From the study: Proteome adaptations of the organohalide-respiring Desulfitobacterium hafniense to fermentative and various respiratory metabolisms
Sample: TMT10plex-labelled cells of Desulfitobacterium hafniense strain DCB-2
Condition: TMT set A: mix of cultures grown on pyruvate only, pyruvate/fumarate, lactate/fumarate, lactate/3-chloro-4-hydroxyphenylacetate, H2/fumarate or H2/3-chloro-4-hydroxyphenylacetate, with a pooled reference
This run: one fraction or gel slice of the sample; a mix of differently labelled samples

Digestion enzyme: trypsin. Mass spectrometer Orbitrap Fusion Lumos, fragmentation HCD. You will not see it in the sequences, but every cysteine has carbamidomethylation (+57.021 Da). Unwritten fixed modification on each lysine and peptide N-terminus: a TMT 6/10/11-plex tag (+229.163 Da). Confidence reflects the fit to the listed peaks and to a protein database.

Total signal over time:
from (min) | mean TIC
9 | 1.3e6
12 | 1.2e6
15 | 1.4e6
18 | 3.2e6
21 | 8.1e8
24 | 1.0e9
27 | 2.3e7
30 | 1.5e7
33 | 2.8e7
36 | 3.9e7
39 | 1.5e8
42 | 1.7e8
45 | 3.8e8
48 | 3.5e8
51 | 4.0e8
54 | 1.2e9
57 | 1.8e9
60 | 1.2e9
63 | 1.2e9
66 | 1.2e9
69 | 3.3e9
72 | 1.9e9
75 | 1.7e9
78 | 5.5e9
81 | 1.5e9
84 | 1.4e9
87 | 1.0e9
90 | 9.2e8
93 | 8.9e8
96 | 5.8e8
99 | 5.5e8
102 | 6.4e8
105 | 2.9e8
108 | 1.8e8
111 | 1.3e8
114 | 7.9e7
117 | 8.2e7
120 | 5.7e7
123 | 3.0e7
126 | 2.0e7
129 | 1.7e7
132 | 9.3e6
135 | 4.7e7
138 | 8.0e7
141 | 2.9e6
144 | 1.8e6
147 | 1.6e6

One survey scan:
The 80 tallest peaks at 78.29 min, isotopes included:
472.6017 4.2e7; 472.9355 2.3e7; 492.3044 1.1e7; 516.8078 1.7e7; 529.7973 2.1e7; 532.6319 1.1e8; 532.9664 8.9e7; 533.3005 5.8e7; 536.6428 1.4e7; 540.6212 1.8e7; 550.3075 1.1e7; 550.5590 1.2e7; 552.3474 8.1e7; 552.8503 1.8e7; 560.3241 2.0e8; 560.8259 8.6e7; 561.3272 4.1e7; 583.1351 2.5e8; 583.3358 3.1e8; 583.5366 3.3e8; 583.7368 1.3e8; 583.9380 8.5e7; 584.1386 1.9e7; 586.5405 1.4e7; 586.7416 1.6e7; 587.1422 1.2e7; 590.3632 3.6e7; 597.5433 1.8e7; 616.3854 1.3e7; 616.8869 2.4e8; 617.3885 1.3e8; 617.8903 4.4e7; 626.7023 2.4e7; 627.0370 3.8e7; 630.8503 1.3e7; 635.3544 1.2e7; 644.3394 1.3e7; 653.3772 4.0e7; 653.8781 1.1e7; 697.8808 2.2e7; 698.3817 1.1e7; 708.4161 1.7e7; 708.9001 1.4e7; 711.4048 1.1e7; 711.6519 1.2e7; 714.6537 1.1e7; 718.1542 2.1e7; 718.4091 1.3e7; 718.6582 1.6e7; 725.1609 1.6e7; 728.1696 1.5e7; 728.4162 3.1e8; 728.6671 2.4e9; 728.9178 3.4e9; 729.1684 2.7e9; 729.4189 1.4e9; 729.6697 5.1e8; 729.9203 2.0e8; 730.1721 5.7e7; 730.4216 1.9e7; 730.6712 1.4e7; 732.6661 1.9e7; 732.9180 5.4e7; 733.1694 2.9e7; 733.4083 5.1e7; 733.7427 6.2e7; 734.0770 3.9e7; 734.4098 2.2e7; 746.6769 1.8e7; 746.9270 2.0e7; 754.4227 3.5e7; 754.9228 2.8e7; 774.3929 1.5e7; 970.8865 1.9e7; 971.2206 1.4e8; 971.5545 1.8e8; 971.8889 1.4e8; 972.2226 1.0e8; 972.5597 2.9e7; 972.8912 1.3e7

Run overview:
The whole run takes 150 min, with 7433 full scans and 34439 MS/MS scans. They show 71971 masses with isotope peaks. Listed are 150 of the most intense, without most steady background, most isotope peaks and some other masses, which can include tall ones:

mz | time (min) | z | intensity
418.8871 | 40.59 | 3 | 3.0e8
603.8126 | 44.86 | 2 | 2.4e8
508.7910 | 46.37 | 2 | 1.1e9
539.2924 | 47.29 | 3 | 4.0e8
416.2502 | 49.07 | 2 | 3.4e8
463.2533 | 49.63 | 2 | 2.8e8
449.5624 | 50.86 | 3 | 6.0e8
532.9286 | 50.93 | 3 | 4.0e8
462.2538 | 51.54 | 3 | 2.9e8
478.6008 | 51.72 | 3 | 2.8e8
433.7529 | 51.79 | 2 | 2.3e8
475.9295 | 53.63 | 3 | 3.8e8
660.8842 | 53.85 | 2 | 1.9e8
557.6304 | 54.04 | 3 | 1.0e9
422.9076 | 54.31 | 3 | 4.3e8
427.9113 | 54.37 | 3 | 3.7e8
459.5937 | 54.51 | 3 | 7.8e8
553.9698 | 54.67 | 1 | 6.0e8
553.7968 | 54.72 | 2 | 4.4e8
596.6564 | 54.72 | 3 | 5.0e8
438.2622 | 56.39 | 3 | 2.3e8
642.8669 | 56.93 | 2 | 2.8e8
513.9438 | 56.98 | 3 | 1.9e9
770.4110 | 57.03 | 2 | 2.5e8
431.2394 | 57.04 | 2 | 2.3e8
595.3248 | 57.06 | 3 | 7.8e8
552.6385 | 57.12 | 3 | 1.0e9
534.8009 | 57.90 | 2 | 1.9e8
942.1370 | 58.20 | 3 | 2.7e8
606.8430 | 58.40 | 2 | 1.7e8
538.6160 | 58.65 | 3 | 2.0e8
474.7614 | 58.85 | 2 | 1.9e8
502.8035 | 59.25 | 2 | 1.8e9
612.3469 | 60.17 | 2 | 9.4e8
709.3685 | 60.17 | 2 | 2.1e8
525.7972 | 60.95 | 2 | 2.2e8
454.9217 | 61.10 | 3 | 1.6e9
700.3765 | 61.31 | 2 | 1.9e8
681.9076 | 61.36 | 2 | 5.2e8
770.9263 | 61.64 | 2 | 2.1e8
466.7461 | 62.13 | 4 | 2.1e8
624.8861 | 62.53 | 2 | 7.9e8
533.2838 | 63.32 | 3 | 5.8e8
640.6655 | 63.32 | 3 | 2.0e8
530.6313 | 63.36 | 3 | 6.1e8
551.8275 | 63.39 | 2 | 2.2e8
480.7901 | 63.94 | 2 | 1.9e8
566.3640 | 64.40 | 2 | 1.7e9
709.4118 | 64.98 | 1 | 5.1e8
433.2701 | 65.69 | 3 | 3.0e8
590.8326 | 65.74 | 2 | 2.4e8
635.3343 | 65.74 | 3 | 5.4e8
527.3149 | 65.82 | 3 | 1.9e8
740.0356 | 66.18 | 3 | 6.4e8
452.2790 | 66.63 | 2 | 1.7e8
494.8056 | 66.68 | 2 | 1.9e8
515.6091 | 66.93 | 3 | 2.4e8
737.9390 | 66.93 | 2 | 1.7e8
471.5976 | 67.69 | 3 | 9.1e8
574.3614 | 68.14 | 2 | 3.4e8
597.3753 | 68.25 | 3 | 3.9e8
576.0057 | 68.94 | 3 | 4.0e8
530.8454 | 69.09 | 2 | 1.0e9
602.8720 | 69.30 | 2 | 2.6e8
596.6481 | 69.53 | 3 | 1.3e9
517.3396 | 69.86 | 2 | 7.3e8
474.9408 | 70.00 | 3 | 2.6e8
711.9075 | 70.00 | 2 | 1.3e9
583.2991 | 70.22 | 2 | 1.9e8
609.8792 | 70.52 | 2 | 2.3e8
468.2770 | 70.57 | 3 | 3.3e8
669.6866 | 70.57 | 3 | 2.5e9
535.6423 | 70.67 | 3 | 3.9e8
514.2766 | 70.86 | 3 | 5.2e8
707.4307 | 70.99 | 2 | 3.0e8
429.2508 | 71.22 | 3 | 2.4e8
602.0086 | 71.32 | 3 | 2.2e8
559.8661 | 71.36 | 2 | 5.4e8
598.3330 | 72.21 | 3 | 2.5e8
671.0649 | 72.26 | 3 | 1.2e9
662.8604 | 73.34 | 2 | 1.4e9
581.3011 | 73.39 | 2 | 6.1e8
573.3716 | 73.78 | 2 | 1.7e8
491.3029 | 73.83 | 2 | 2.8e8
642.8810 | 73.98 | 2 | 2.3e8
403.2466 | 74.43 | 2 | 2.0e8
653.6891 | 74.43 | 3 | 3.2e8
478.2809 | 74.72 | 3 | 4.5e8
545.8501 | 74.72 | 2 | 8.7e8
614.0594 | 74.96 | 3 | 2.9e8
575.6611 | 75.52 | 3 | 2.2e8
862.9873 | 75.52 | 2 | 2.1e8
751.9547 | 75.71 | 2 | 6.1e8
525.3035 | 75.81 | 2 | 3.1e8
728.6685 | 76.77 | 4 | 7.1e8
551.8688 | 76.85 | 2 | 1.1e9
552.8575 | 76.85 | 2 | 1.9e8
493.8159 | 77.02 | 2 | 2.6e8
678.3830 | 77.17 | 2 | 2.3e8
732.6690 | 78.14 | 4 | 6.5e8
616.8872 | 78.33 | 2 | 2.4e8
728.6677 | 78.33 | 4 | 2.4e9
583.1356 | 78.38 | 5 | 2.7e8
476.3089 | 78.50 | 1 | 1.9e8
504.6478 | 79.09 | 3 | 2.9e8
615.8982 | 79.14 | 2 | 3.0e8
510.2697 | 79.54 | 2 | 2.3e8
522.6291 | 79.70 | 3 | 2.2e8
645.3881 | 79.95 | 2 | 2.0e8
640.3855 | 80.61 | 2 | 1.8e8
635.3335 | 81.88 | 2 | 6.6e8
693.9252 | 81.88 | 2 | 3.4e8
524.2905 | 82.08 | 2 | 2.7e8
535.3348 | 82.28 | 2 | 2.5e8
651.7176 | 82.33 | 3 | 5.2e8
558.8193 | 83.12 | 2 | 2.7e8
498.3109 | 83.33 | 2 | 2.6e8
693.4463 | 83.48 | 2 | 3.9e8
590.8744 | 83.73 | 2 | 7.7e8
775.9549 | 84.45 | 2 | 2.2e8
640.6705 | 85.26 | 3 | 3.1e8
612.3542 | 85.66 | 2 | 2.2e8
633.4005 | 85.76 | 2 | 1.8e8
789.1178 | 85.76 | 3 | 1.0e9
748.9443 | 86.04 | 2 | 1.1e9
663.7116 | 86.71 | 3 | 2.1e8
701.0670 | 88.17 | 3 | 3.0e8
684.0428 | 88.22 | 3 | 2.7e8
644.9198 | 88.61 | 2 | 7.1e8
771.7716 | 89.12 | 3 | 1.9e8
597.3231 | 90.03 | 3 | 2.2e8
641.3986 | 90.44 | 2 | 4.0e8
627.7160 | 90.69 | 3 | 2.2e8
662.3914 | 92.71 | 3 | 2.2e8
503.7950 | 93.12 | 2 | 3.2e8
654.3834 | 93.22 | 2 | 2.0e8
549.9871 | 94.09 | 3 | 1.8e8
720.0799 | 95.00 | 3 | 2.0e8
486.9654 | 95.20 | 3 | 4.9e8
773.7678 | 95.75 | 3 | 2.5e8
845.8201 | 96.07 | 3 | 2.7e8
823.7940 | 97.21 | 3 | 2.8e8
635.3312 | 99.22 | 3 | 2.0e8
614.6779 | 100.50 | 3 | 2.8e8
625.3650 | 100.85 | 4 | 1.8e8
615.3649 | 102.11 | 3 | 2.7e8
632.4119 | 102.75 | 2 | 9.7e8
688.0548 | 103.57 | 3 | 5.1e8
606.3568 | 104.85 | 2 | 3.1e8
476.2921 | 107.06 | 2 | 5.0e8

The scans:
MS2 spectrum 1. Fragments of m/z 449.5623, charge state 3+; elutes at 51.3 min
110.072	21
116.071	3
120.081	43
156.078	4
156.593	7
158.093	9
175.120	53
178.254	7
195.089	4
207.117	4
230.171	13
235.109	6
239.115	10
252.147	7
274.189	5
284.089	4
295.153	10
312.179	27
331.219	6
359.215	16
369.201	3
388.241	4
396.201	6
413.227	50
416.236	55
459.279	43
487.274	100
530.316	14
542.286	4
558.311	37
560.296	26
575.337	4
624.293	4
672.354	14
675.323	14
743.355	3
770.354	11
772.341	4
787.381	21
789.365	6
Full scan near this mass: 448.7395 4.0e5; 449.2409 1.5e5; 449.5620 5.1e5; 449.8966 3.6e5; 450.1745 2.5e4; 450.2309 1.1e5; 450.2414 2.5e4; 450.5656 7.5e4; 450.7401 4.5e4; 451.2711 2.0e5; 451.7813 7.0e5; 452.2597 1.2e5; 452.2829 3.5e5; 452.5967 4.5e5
Candidate: EGAANDFTHR
Certainty: confident, 99%
Lower-ranked matches: none in contention
What each peak is: Imm-H at 110.072, Imm-F at 120.081, y2²⁺ at 156.593, y1-NH3 at 158.093, y1 at 175.120, y3²⁺ at 207.117, whole tag at 230.171, int TH at 239.115, y2-NH3 at 295.153, y2 at 312.179, a1 at 331.219, b1 at 359.215, a2 at 388.241, y3-NH3 at 396.201, y3 at 413.227, b2 at 416.236, a3 at 459.279, b3 at 487.274, a4 at 530.316, y4-H2O at 542.286, b4 at 558.311, y4 at 560.296, b5 at 672.354, y5 at 675.323, b6-NH3 at 770.354, y6-NH3 at 772.341, b6 at 787.381, y6 at 789.365

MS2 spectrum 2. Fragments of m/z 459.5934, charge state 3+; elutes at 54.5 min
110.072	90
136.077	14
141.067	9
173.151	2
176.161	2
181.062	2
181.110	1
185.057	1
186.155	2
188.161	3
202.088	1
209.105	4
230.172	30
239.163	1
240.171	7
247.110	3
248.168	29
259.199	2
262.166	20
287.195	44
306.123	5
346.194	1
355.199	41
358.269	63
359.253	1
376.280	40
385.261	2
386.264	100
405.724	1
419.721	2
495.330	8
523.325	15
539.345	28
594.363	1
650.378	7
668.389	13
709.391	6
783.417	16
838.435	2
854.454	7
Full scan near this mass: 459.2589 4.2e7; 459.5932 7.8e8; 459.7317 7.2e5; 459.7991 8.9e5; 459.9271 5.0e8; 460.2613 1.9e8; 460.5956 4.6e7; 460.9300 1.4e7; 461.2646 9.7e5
Candidate: GVHADEYK
Certainty: confident, 99%
Lower-ranked matches: none in contention
What each peak is: Imm-H at 110.072, Imm-Y at 136.077, int HA-CO at 181.110, int HA at 209.105, whole tag at 230.172, a1 at 259.199, b3²⁺ at 262.166, b1 at 287.195, b5-H2O²⁺ at 346.194, b5²⁺ at 355.199, a2 at 358.269, y1-NH3 at 359.253, y1 at 376.280, b2 at 386.264, b6²⁺ at 419.721, a3 at 495.330, b3 at 523.325, y2 at 539.345, b4 at 594.363, y3-H2O at 650.378, y3 at 668.389, b5 at 709.391, y4 at 783.417, b6 at 838.435, y5 at 854.454

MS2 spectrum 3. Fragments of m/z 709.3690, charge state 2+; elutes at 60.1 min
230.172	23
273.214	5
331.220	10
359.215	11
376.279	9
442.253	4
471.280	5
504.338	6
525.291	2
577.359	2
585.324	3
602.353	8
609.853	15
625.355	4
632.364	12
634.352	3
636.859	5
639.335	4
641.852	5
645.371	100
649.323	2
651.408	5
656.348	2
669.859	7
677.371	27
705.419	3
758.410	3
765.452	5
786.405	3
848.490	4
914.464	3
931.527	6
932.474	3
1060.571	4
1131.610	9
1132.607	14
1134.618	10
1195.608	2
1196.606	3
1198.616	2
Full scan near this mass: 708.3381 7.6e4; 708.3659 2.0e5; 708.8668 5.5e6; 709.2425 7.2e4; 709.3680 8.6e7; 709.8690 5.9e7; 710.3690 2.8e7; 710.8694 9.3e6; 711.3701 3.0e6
Candidate: EM[Oxidation]M[Oxidation]NFQK
Certainty: fairly confident, 90%
Lower-ranked matches: none in contention
What each peak is: whole tag at 230.172, a1 at 331.220, b1 at 359.215, y1 at 376.279, b2-CH4SO at 442.253, y2 at 504.338, y3 at 651.408, p-CH4SO²⁺ at 677.371, y4 at 765.452, y5-CH4SO at 848.490

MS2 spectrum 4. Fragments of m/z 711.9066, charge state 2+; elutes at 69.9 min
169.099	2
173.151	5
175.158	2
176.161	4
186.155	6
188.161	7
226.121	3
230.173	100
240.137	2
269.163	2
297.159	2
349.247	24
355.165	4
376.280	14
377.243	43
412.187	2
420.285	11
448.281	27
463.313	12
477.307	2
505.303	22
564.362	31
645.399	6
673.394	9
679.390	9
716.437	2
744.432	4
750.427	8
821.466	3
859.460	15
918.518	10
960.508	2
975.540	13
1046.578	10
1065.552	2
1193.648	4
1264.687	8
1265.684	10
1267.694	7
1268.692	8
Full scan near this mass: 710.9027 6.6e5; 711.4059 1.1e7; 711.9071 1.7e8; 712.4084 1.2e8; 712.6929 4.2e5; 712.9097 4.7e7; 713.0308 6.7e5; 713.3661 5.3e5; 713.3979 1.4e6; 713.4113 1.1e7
Candidate: FAGPAADTSK
Certainty: confident, 99%
Lower-ranked matches: none in contention
What each peak is: int PA at 169.099, int AGP at 226.121, whole tag at 230.173, int PAA at 240.137, int AGPA at 297.159, a1 at 349.247, int PAAD at 355.165, y1 at 376.280, b1 at 377.243, a2 at 420.285, b2 at 448.281, y2 at 463.313, a3 at 477.307, b3 at 505.303, y3 at 564.362, a5 at 645.399, b5 at 673.394, y4 at 679.390, a6 at 716.437, b6 at 744.432, y5 at 750.427, y6 at 821.466, b7 at 859.460, y7 at 918.518, b8 at 960.508, y8 at 975.540, y9 at 1046.578

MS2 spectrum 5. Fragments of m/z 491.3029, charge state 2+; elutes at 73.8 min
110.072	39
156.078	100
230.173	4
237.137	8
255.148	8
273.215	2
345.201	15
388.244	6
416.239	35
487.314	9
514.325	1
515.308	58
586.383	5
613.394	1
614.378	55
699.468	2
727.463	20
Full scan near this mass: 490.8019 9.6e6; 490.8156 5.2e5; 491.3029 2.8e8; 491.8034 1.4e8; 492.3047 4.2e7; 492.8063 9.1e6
Candidate: DAVVLVH
Certainty: confident, 99%
Lower-ranked matches: none in contention
What each peak is: Imm-H at 110.072, y1 at 156.078, whole tag at 230.173, y2-H2O at 237.137, y2 at 255.148, b1 at 345.201, a2 at 388.244, b2 at 416.239, a3 at 487.314, b3 at 515.308, a4 at 586.383, b4 at 614.378, a5 at 699.468, b5 at 727.463

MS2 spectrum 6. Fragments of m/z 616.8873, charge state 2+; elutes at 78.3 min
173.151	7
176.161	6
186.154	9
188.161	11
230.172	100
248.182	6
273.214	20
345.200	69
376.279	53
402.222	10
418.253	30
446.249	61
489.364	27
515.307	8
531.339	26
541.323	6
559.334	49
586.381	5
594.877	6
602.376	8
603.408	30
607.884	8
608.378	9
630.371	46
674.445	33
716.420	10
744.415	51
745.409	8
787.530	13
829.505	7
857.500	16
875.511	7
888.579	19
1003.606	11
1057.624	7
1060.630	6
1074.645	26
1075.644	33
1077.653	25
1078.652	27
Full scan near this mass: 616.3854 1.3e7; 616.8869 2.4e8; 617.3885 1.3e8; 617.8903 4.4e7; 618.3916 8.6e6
Candidate: DTLANLK
Certainty: confident, 99%
Lower-ranked matches: none in contention
What each peak is: whole tag at 230.172, b1 at 345.200, y1 at 376.279, a2 at 418.253, b2 at 446.249, y2 at 489.364, a3 at 531.339, b3-H2O at 541.323, b3 at 559.334, y3-NH3 at 586.381, a4 at 602.376, y3 at 603.408, p-H2O²⁺ at 607.884, p-NH3²⁺ at 608.378, b4 at 630.371, y4 at 674.445, a5 at 716.420, b5 at 744.415, y5 at 787.530, a6 at 829.505, b6 at 857.500, y6 at 888.579

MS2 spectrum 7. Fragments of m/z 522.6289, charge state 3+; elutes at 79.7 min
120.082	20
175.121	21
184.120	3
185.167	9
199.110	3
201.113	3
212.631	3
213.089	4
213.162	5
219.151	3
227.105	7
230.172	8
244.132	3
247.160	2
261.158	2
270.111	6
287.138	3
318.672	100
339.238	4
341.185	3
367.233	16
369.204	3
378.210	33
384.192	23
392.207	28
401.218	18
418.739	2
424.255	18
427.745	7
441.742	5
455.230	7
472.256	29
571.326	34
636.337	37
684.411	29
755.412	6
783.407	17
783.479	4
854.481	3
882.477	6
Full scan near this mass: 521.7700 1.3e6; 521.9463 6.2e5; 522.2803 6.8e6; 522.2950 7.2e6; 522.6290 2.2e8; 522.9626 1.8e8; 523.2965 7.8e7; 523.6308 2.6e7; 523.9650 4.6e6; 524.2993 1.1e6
Candidate: HGPDFVLVAPER
Certainty: confident, 99%
Lower-ranked matches: none in contention
What each peak is: Imm-F at 120.082, y1 at 175.121, b1²⁺ at 184.120, int VL-CO at 185.167, int PE-CO at 199.110, y3²⁺ at 201.113, b2²⁺ at 212.631, int PD at 213.089, int VL at 213.162, int PE at 227.105, whole tag at 230.172, b3²⁺ at 261.158, int GPD at 270.111, y2-NH3 at 287.138, b4²⁺ at 318.672, a1 at 339.238, b1 at 367.233, y3-NH3 at 384.192, b5²⁺ at 392.207, y3 at 401.218, b2 at 424.255, b6²⁺ at 441.742, y4-NH3 at 455.230, y4 at 472.256, y5 at 571.326, b4 at 636.337, y6 at 684.411, a5 at 755.412, b5 at 783.407, y7 at 783.479, a6 at 854.481, b6 at 882.477

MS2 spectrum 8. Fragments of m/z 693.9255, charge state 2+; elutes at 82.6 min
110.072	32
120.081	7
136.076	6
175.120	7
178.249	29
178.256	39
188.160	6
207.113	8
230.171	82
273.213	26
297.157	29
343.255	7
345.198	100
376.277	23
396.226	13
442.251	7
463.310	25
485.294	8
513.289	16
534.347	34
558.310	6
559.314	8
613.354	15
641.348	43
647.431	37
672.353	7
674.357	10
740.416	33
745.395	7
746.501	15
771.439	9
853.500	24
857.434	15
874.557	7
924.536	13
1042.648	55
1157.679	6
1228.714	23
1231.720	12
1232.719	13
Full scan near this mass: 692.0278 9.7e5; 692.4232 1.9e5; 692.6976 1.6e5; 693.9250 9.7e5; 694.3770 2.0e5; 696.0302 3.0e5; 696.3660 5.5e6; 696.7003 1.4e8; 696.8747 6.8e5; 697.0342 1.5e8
Candidate: DPAQVLASK
Certainty: confident, 99%
Lower-ranked matches: none in contention
What each peak is: whole tag at 230.171, int PAQ at 297.157, b1 at 345.198, y1 at 376.277, int PAQV at 396.226, b2 at 442.251, y2 at 463.310, a3 at 485.294, b3 at 513.289, y3 at 534.347, a4 at 613.354, b4 at 641.348, y4 at 647.431, b5 at 740.416, y5 at 746.501, b6 at 853.500, y6 at 874.557, b7 at 924.536, y8 at 1042.648

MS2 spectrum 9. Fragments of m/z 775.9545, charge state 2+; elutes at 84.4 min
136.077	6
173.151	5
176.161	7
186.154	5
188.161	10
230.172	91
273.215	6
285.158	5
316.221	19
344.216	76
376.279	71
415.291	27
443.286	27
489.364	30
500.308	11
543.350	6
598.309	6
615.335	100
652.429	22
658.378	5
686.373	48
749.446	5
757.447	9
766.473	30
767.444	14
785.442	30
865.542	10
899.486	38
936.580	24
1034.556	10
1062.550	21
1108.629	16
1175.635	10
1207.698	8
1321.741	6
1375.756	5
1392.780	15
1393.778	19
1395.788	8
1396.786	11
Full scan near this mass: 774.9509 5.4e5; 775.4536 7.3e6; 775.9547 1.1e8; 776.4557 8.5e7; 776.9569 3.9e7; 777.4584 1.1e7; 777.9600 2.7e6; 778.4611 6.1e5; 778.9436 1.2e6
Candidate: NVGDAVNYIK
Certainty: confident, 99%
Lower-ranked matches: none in contention
What each peak is: Imm-Y at 136.077, whole tag at 230.172, int AVN at 285.158, a1 at 316.221, b1 at 344.216, y1 at 376.279, a2 at 415.291, b2 at 443.286, y2 at 489.364, b3 at 500.308, b4-NH3 at 598.309, b4 at 615.335, y3 at 652.429, a5 at 658.378, b5 at 686.373, y4-NH3 at 749.446, a6 at 757.447, y4 at 766.473, p-NH3²⁺ at 767.444, b6 at 785.442, y5 at 865.542, b7 at 899.486, y6 at 936.580, a8 at 1034.556, b8 at 1062.550, y8 at 1108.629, b9 at 1175.635, y9 at 1207.698

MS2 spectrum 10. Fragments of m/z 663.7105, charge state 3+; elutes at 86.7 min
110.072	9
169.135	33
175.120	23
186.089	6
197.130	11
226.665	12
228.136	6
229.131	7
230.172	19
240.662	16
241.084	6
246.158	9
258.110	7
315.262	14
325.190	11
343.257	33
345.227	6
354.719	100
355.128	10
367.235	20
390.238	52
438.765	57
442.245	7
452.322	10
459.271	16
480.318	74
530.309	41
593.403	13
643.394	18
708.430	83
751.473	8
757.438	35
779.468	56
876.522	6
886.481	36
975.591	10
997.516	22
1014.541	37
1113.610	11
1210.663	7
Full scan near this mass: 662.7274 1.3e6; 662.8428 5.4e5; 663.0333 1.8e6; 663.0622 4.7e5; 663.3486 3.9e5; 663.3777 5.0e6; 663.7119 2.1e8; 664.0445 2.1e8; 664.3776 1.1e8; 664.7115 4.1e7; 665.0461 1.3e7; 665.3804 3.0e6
Candidate: IHLDAPVQENLANVAR
Certainty: confident, 99%
Lower-ranked matches: none in contention
What each peak is: Imm-H at 110.072, int PV-CO at 169.135, y1 at 175.120, int AN at 186.089, int PV at 197.130, int VQ at 228.136, y2-NH3 at 229.131, whole tag at 230.172, b2²⁺ at 240.662, y2 at 246.158, int QE at 258.110, a1 at 315.262, int PVQ at 325.190, b1 at 343.257, y3 at 345.227, b4²⁺ at 354.719, b5²⁺ at 390.238, b6²⁺ at 438.765, y4-NH3 at 442.245, a2 at 452.322, y4 at 459.271, b2 at 480.318, y5 at 530.309, b3 at 593.403, y6 at 643.394, b4 at 708.430, a5 at 751.473, y7 at 757.438, b5 at 779.468, b6 at 876.522, y8 at 886.481, b7 at 975.591, y9-NH3 at 997.516, y9 at 1014.541, y10 at 1113.610, y11 at 1210.663

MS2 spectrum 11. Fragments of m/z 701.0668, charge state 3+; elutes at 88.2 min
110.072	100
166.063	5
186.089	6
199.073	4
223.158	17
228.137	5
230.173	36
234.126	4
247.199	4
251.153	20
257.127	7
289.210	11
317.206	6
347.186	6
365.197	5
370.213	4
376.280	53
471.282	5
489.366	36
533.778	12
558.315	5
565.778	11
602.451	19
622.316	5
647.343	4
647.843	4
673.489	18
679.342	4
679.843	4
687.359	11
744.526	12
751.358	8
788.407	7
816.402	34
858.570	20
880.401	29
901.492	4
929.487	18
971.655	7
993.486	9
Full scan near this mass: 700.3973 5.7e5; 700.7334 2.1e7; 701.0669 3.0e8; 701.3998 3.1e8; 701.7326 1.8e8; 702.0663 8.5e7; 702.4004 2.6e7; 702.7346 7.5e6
Candidate: SM[Oxidation]ASEEIHLNAALLK
Certainty: confident, 99%
Lower-ranked matches: none in contention
What each peak is: Imm-H at 110.072, int NA at 186.089, int IH-CO at 223.158, int LN at 228.137, whole tag at 230.173, int IH at 251.153, int NAA at 257.127, a1 at 289.210, b1 at 317.206, int HLN at 365.197, int LNAA at 370.213, y1 at 376.280, b3-CH4SO at 471.282, y2 at 489.366, b4-CH4SO at 558.315, b8²⁺ at 565.778, y3 at 602.451, b4 at 622.316, y4 at 673.489, b10²⁺ at 679.342, b10²⁺ M+1 at 679.843, b5-CH4SO at 687.359, y5 at 744.526, b5 at 751.358, b6-CH4SO at 816.402, y6 at 858.570, b6 at 880.401, b7-CH4SO at 929.487, y7 at 971.655, b7 at 993.486

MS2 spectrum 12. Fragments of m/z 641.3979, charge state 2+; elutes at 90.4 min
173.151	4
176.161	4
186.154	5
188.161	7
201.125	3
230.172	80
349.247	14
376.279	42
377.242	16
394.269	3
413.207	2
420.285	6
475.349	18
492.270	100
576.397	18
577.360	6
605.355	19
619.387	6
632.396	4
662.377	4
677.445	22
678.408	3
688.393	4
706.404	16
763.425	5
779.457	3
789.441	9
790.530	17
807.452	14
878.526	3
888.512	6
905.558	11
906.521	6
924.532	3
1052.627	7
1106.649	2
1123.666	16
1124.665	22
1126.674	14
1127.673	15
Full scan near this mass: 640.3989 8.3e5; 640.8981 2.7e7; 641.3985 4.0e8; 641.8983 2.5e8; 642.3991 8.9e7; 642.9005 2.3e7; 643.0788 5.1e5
Candidate: FDITTVK
Certainty: confident, 99%
Lower-ranked matches: none in contention
What each peak is: int TV at 201.125, whole tag at 230.172, a1 at 349.247, y1 at 376.279, b1 at 377.242, y2 at 475.349, b2 at 492.270, y3 at 576.397, a3 at 577.360, b3 at 605.355, p-H2O²⁺ at 632.396, y4 at 677.445, a4 at 678.408, b4-H2O at 688.393, b4 at 706.404, a5 at 779.457, b5-H2O at 789.441, y5 at 790.530, b5 at 807.452, a6 at 878.526, b6-H2O at 888.512, y6 at 905.558, b6 at 906.521

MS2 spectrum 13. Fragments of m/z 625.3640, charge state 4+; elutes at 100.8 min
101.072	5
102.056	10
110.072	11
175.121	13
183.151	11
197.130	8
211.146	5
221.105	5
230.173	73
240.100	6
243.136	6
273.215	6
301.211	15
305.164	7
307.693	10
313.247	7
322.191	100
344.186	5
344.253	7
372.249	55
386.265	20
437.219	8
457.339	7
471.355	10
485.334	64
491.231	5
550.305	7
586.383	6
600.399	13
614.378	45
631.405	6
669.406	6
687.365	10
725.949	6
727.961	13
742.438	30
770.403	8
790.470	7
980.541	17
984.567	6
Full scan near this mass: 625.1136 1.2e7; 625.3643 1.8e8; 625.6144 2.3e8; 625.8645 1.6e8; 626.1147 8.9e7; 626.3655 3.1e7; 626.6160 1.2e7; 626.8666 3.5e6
Candidate: AALEQLELKPIM[Oxidation]HLDFR
Certainty: confident, 99%
Lower-ranked matches: none in contention
What each peak is: Imm-Q at 101.072, Imm-E at 102.056, Imm-H at 110.072, y1 at 175.121, int PI-CO at 183.151, int PI at 211.146, whole tag at 230.173, int LE at 243.136, a1 at 273.215, b1 at 301.211, y2-NH3 at 305.164, y2 at 322.191, y5²⁺ at 344.186, a2 at 344.253, b2 at 372.249, y3 at 437.219, a3 at 457.339, int LK at 471.355, b3 at 485.334, y4 at 550.305, a4 at 586.383, int ELK at 600.399, b4 at 614.378, y5 at 687.365, b9²⁺ at 727.961, b5 at 742.438, y6-CH4SO at 770.403, y8-CH4SO at 980.541, b7 at 984.567

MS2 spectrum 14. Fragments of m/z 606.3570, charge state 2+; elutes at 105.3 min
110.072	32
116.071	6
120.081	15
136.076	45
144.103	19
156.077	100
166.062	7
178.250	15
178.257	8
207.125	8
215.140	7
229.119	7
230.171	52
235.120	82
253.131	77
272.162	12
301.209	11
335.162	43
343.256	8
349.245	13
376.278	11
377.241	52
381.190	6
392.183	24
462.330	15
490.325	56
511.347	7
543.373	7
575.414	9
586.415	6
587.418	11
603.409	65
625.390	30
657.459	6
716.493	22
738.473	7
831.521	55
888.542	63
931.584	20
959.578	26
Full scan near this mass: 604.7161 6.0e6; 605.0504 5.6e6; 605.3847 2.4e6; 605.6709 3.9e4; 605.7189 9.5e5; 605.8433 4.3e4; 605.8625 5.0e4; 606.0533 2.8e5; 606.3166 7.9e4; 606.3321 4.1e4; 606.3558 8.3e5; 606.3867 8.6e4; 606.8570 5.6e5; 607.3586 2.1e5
Candidate: FILLDGAPH
Certainty: confident, 99%
Lower-ranked matches: none in contention
What each peak is: Imm-H at 110.072, Imm-F at 120.081, y1 at 156.077, int LD at 229.119, whole tag at 230.171, y2-H2O at 235.120, y2 at 253.131, a1 at 349.245, b1 at 377.241, y4 at 381.190, a2 at 462.330, b2 at 490.325, a3 at 575.414, b3 at 603.409, b4 at 716.493, b5 at 831.521, b6 at 888.542, a7 at 931.584, b7 at 959.578

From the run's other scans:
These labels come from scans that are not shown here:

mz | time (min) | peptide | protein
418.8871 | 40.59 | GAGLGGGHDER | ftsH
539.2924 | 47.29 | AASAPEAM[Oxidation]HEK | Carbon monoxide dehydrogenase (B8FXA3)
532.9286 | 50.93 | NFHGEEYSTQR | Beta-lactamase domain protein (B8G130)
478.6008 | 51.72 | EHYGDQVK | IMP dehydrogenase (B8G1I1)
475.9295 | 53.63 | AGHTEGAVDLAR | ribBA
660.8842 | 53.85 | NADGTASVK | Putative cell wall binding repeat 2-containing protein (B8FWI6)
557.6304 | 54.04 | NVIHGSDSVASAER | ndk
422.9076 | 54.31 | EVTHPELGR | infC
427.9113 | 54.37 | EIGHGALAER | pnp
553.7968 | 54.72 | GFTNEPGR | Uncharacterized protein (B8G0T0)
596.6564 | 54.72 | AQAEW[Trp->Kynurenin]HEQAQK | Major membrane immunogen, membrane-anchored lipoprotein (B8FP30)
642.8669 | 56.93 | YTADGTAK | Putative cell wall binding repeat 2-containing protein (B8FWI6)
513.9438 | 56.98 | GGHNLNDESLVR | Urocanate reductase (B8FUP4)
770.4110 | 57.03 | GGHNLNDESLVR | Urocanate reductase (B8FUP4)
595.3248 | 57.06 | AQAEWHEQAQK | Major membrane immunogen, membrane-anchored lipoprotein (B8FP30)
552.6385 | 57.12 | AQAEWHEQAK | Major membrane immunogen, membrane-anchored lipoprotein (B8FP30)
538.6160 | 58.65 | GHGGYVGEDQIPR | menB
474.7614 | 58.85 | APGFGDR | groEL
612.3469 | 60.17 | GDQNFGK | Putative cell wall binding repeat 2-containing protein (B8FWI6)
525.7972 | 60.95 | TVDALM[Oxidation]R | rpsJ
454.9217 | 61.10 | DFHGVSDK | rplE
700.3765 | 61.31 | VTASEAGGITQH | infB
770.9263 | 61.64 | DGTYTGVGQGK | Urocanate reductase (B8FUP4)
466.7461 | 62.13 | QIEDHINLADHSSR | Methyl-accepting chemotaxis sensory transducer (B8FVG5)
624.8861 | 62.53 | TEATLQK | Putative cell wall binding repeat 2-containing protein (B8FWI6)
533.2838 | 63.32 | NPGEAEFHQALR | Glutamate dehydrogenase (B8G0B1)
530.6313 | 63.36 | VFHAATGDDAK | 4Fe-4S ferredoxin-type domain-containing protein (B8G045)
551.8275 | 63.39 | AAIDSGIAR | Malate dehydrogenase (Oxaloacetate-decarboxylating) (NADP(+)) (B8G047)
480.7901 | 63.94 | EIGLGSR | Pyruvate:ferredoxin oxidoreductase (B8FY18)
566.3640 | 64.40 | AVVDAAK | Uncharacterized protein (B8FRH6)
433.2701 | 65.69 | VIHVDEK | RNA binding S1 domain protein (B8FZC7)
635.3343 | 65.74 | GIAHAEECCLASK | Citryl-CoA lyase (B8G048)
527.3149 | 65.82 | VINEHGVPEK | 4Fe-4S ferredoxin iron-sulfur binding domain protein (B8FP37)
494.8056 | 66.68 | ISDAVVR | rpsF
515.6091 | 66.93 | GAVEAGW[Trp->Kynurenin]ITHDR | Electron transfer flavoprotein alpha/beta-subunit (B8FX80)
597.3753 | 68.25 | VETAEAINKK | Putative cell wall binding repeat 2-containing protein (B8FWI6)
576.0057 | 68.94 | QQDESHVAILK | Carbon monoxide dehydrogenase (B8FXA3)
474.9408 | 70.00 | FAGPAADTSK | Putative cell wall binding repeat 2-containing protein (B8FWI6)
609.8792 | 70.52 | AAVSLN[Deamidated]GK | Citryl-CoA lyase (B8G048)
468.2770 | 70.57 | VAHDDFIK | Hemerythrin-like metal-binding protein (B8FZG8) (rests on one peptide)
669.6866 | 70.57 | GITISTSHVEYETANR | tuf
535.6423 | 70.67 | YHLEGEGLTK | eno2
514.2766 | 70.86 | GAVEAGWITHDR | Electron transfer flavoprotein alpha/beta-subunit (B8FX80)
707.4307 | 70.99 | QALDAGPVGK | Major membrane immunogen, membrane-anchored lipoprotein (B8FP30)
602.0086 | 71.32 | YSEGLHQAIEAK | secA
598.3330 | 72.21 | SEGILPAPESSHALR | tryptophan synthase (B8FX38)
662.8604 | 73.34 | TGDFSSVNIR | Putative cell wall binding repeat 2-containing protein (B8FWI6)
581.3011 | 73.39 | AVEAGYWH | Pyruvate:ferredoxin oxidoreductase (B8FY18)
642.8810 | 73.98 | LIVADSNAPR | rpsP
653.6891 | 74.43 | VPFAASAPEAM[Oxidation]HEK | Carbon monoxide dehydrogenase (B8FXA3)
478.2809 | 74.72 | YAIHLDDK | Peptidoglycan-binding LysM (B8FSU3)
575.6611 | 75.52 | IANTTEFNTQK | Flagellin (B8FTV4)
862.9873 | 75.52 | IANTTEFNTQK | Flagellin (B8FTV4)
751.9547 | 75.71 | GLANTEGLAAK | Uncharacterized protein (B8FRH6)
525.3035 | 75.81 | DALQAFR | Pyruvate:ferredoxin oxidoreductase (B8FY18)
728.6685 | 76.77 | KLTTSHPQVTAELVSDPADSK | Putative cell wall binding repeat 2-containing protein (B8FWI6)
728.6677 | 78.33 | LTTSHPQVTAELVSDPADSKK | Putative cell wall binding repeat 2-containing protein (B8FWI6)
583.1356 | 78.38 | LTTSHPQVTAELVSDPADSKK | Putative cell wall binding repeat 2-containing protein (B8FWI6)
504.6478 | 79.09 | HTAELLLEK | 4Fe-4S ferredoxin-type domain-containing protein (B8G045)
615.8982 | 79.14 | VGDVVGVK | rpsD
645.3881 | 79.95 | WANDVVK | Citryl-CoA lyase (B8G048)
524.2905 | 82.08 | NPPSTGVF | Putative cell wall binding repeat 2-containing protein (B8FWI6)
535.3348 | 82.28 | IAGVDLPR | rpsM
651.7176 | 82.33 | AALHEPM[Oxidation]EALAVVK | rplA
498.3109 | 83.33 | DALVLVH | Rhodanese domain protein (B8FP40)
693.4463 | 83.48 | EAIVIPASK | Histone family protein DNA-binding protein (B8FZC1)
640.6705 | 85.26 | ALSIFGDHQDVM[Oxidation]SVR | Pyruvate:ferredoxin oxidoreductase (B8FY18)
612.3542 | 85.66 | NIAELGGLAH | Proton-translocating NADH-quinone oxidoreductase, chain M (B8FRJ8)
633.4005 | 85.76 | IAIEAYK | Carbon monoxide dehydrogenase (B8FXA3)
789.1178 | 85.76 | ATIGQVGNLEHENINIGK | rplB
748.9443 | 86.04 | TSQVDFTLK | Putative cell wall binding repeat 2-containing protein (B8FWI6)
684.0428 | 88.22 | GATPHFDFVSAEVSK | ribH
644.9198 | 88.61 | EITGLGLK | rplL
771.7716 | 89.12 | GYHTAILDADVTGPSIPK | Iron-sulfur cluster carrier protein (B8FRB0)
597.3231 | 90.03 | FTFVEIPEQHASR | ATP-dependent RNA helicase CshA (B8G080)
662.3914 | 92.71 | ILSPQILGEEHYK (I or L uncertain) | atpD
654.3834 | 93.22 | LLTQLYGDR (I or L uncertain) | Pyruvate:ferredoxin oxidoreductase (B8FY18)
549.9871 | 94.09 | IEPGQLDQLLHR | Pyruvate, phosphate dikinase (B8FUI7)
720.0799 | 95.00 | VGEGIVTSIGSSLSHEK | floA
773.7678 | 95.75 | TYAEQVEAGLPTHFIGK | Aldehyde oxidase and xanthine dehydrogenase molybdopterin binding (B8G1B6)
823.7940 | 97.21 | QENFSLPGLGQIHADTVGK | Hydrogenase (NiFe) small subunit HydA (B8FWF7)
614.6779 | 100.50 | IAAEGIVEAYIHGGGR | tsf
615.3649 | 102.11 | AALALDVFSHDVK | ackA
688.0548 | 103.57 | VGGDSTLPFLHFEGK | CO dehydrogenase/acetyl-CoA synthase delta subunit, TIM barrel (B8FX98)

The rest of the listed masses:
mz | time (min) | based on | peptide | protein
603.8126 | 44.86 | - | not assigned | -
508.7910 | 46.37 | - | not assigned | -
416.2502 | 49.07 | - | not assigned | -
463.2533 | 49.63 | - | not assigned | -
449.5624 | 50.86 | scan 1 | EGAANDFTHR | htpG
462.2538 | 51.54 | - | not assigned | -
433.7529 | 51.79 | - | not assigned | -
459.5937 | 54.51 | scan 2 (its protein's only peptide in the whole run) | GVHADEYK | Polysulphide reductase NrfD (B8G2M7) (rests on one peptide)
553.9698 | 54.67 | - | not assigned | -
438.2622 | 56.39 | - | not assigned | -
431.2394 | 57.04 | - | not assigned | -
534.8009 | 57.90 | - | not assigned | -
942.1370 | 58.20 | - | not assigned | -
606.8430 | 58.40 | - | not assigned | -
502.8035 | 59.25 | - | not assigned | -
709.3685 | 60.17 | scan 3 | EM[Oxidation]M[Oxidation]NFQK | Flagellin (B8FTV4)
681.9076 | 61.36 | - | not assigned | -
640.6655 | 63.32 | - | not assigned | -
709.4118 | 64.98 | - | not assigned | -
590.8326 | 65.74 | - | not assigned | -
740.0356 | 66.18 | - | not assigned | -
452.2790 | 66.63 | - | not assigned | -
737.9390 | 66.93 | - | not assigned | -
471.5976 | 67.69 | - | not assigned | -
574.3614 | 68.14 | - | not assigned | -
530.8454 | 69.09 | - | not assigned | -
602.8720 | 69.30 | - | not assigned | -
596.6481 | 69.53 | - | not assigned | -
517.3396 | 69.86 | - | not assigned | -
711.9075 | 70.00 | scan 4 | FAGPAADTSK | Putative cell wall binding repeat 2-containing protein (B8FWI6)
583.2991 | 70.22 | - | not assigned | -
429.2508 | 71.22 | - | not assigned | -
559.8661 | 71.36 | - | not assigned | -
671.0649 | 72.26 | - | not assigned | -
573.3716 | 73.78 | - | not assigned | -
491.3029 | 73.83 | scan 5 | DAVVLVH | Rhodanese domain protein (B8FP40)
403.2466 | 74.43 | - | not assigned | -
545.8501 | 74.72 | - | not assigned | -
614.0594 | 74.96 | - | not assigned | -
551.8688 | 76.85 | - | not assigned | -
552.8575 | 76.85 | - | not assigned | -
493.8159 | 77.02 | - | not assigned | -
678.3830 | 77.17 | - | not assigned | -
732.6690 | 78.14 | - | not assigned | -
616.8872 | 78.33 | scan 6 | DTLANLK | Rubrerythrin (B8G1S6)
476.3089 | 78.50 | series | probably an ethoxylated polymer, one of a series 44.026 Da apart in neutral mass | -
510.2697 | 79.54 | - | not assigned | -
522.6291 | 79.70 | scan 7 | HGPDFVLVAPER | rpoB
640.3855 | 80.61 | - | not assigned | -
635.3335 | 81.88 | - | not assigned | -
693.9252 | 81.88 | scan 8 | DPAQVLASK | Uncharacterized protein (B8FRH6)
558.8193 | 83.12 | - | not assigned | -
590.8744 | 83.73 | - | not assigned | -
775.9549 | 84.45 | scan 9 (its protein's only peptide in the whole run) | NVGDAVNYIK | acpP (rests on one peptide)
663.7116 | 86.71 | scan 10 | IHLDAPVQENLANVAR | Fructose-1,6-bisphosphatase (B8FZ80)
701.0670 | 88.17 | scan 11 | SM[Oxidation]ASEEIHLNAALLK | 4Fe-4S ferredoxin-type domain-containing protein (B8G045)
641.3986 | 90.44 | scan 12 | FDITTVK | Pyruvate:ferredoxin oxidoreductase (B8FY18)
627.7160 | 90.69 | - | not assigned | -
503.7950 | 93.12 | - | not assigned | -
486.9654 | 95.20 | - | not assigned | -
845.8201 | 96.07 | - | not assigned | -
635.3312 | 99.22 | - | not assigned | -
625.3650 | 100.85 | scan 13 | AALEQLELKPIM[Oxidation]HLDFR | cobT
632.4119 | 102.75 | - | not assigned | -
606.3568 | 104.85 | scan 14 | FILLDGAPH | Basic membrane lipoprotein (B8FSS9)
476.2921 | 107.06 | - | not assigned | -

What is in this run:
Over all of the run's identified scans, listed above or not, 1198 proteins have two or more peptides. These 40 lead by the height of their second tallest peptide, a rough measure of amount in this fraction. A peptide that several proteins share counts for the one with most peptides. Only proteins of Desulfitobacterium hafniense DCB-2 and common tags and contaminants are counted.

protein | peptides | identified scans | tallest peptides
Putative cell wall binding repeat 2-containing protein (Dhaf_4483, B8FWI6) | 76 | 147 | 1.4e9 1.3e9 1.1e9
Major membrane immunogen, membrane-anchored lipoprotein (Dhaf_1503, B8FP30) | 11 | 53 | 1.0e9 7.8e8 3.0e8
Uncharacterized protein (Dhaf_3720, B8FRH6) | 19 | 36 | 1.7e9 6.1e8 3.4e8
Pyruvate:ferredoxin oxidoreductase (Dhaf_0054, B8FY18) | 52 | 90 | 6.1e8 4.0e8 3.1e8
Carbon monoxide dehydrogenase (Dhaf_2798, B8FXA3) | 23 | 36 | 4.0e8 4.0e8 3.2e8
4Fe-4S ferredoxin-type domain-containing protein (Dhaf_3083, B8G045) | 21 | 35 | 6.1e8 3.0e8 2.9e8
Rhodanese domain protein (Dhaf_1513, B8FP40) | 8 | 14 | 2.8e8 2.6e8 1.0e8
Citryl-CoA lyase (Dhaf_3086, B8G048) | 13 | 32 | 5.4e8 2.3e8 2.0e8
Urocanate reductase (Dhaf_4309, B8FUP4) | 24 | 47 | 2.5e8 2.1e8 1.1e8
Flagellin (Dhaf_4189, B8FTV4) | 22 | 30 | 2.2e8 2.1e8 1.2e8
Elongation factor Tu (tuf, B8G1W4) | 30 | 58 | 2.5e9 1.6e8 1.2e8
Rubrerythrin (Dhaf_0382, B8G1S6) | 9 | 17 | 2.4e8 1.6e8 1.3e8
Rubrerythrin (Dhaf_2295, B8FT92) | 7 | 12 | 1.7e8 1.6e8 9.8e7
Large ribosomal subunit protein uL1 (rplA, B8G1V1) | 5 | 12 | 5.2e8 1.6e8 8.1e7
Hydrogen:quinone oxidoreductase (Dhaf_2742, B8FWF6) | 22 | 44 | 1.5e8 1.5e8 1.1e8
Nicotinate-nucleotide--dimethylbenzimidazole phosphoribosyltransferase (cobT, B8G2F3) | 13 | 22 | 1.8e8 1.5e8 7.8e7
Large ribosomal subunit protein uL10 (rplJ, B8G1V2) | 12 | 18 | 1.7e8 1.5e8 1.3e8
Protein translocase subunit SecA (secA, Q24MT3) | 20 | 32 | 2.2e8 1.4e8 3.8e7
Large ribosomal subunit protein uL2 (rplB, B8G1W9) | 16 | 25 | 1.0e9 1.4e8 2.4e7
Translation initiation factor IF-2 (infB, Q24UI6) | 16 | 23 | 1.9e8 1.4e8 2.5e7
Nucleoside diphosphate kinase (ndk, B8FZD1) | 6 | 12 | 1.0e9 1.3e8 6.5e7
Peptidoglycan-binding LysM (Dhaf_2242, B8FSR2) | 21 | 34 | 1.2e8 1.2e8 5.3e7
tryptophan synthase (Dhaf_0861, B8FX38) | 11 | 17 | 2.5e8 1.2e8 1.3e7
Small ribosomal subunit protein uS4 (rpsD, B8G1Z3) | 10 | 12 | 3.0e8 1.2e8 1.2e8
Chaperonin GroEL (groEL, B8FNT7) | 8 | 11 | 1.9e8 1.2e8 1.1e8
Small ribosomal subunit protein uS13 (rpsM, B8G1Z1) | 4 | 9 | 2.5e8 1.2e8 9.7e7
Histone family protein DNA-binding protein (Dhaf_0135, B8FZC1) | 5 | 8 | 3.9e8 1.2e8 5.5e6
Large ribosomal subunit protein uL15 (rplO, B8G1Y5) | 5 | 7 | 1.5e8 1.2e8 1.5e7
Methyl-accepting chemotaxis sensory transducer (Dhaf_4362, B8FVG5) | 13 | 23 | 2.1e8 1.1e8 3.0e7
ATP-dependent zinc metalloprotease FtsH (ftsH, B8FZD0) | 8 | 14 | 3.0e8 1.1e8 5.4e6
Large ribosomal subunit protein uL18 (rplR, B8G1Y2) | 3 | 4 | 1.5e8 1.1e8 1.3e7
ATP synthase subunit beta (atpD, B8FZ34) | 13 | 24 | 2.2e8 1.0e8 7.8e7
Ribose-phosphate pyrophosphokinase (prs, B8FY56) | 9 | 13 | 1.1e8 1.0e8 1.6e7
Methyl-accepting chemotaxis sensory transducer (Dhaf_3774, B8FRN0) | 7 | 13 | 1.4e8 1.0e8 5.4e7
4Fe-4S ferredoxin-type domain-containing protein (Dhaf_2910, B8FYL0) | 3 | 4 | 1.1e8 9.9e7 2.2e6
Elongation factor Ts (tsf, B8FRG4) | 5 | 11 | 2.8e8 9.8e7 7.2e7
Alanine--tRNA ligase (alaS, Q24UT2) | 15 | 23 | 1.3e8 9.4e7 9.0e7
3-chloro-4-hydroxyphenylacetate reductive dehalogenase (cprA, P81594) | 9 | 18 | 1.4e8 9.4e7 4.8e7
Large ribosomal subunit protein uL22 (rplV, B8G1X1) | 5 | 9 | 1.5e8 9.1e7 9.1e6
Large ribosomal subunit protein bL17 (rplQ, B8G1Z5) | 6 | 8 | 1.1e8 8.9e7 7.5e7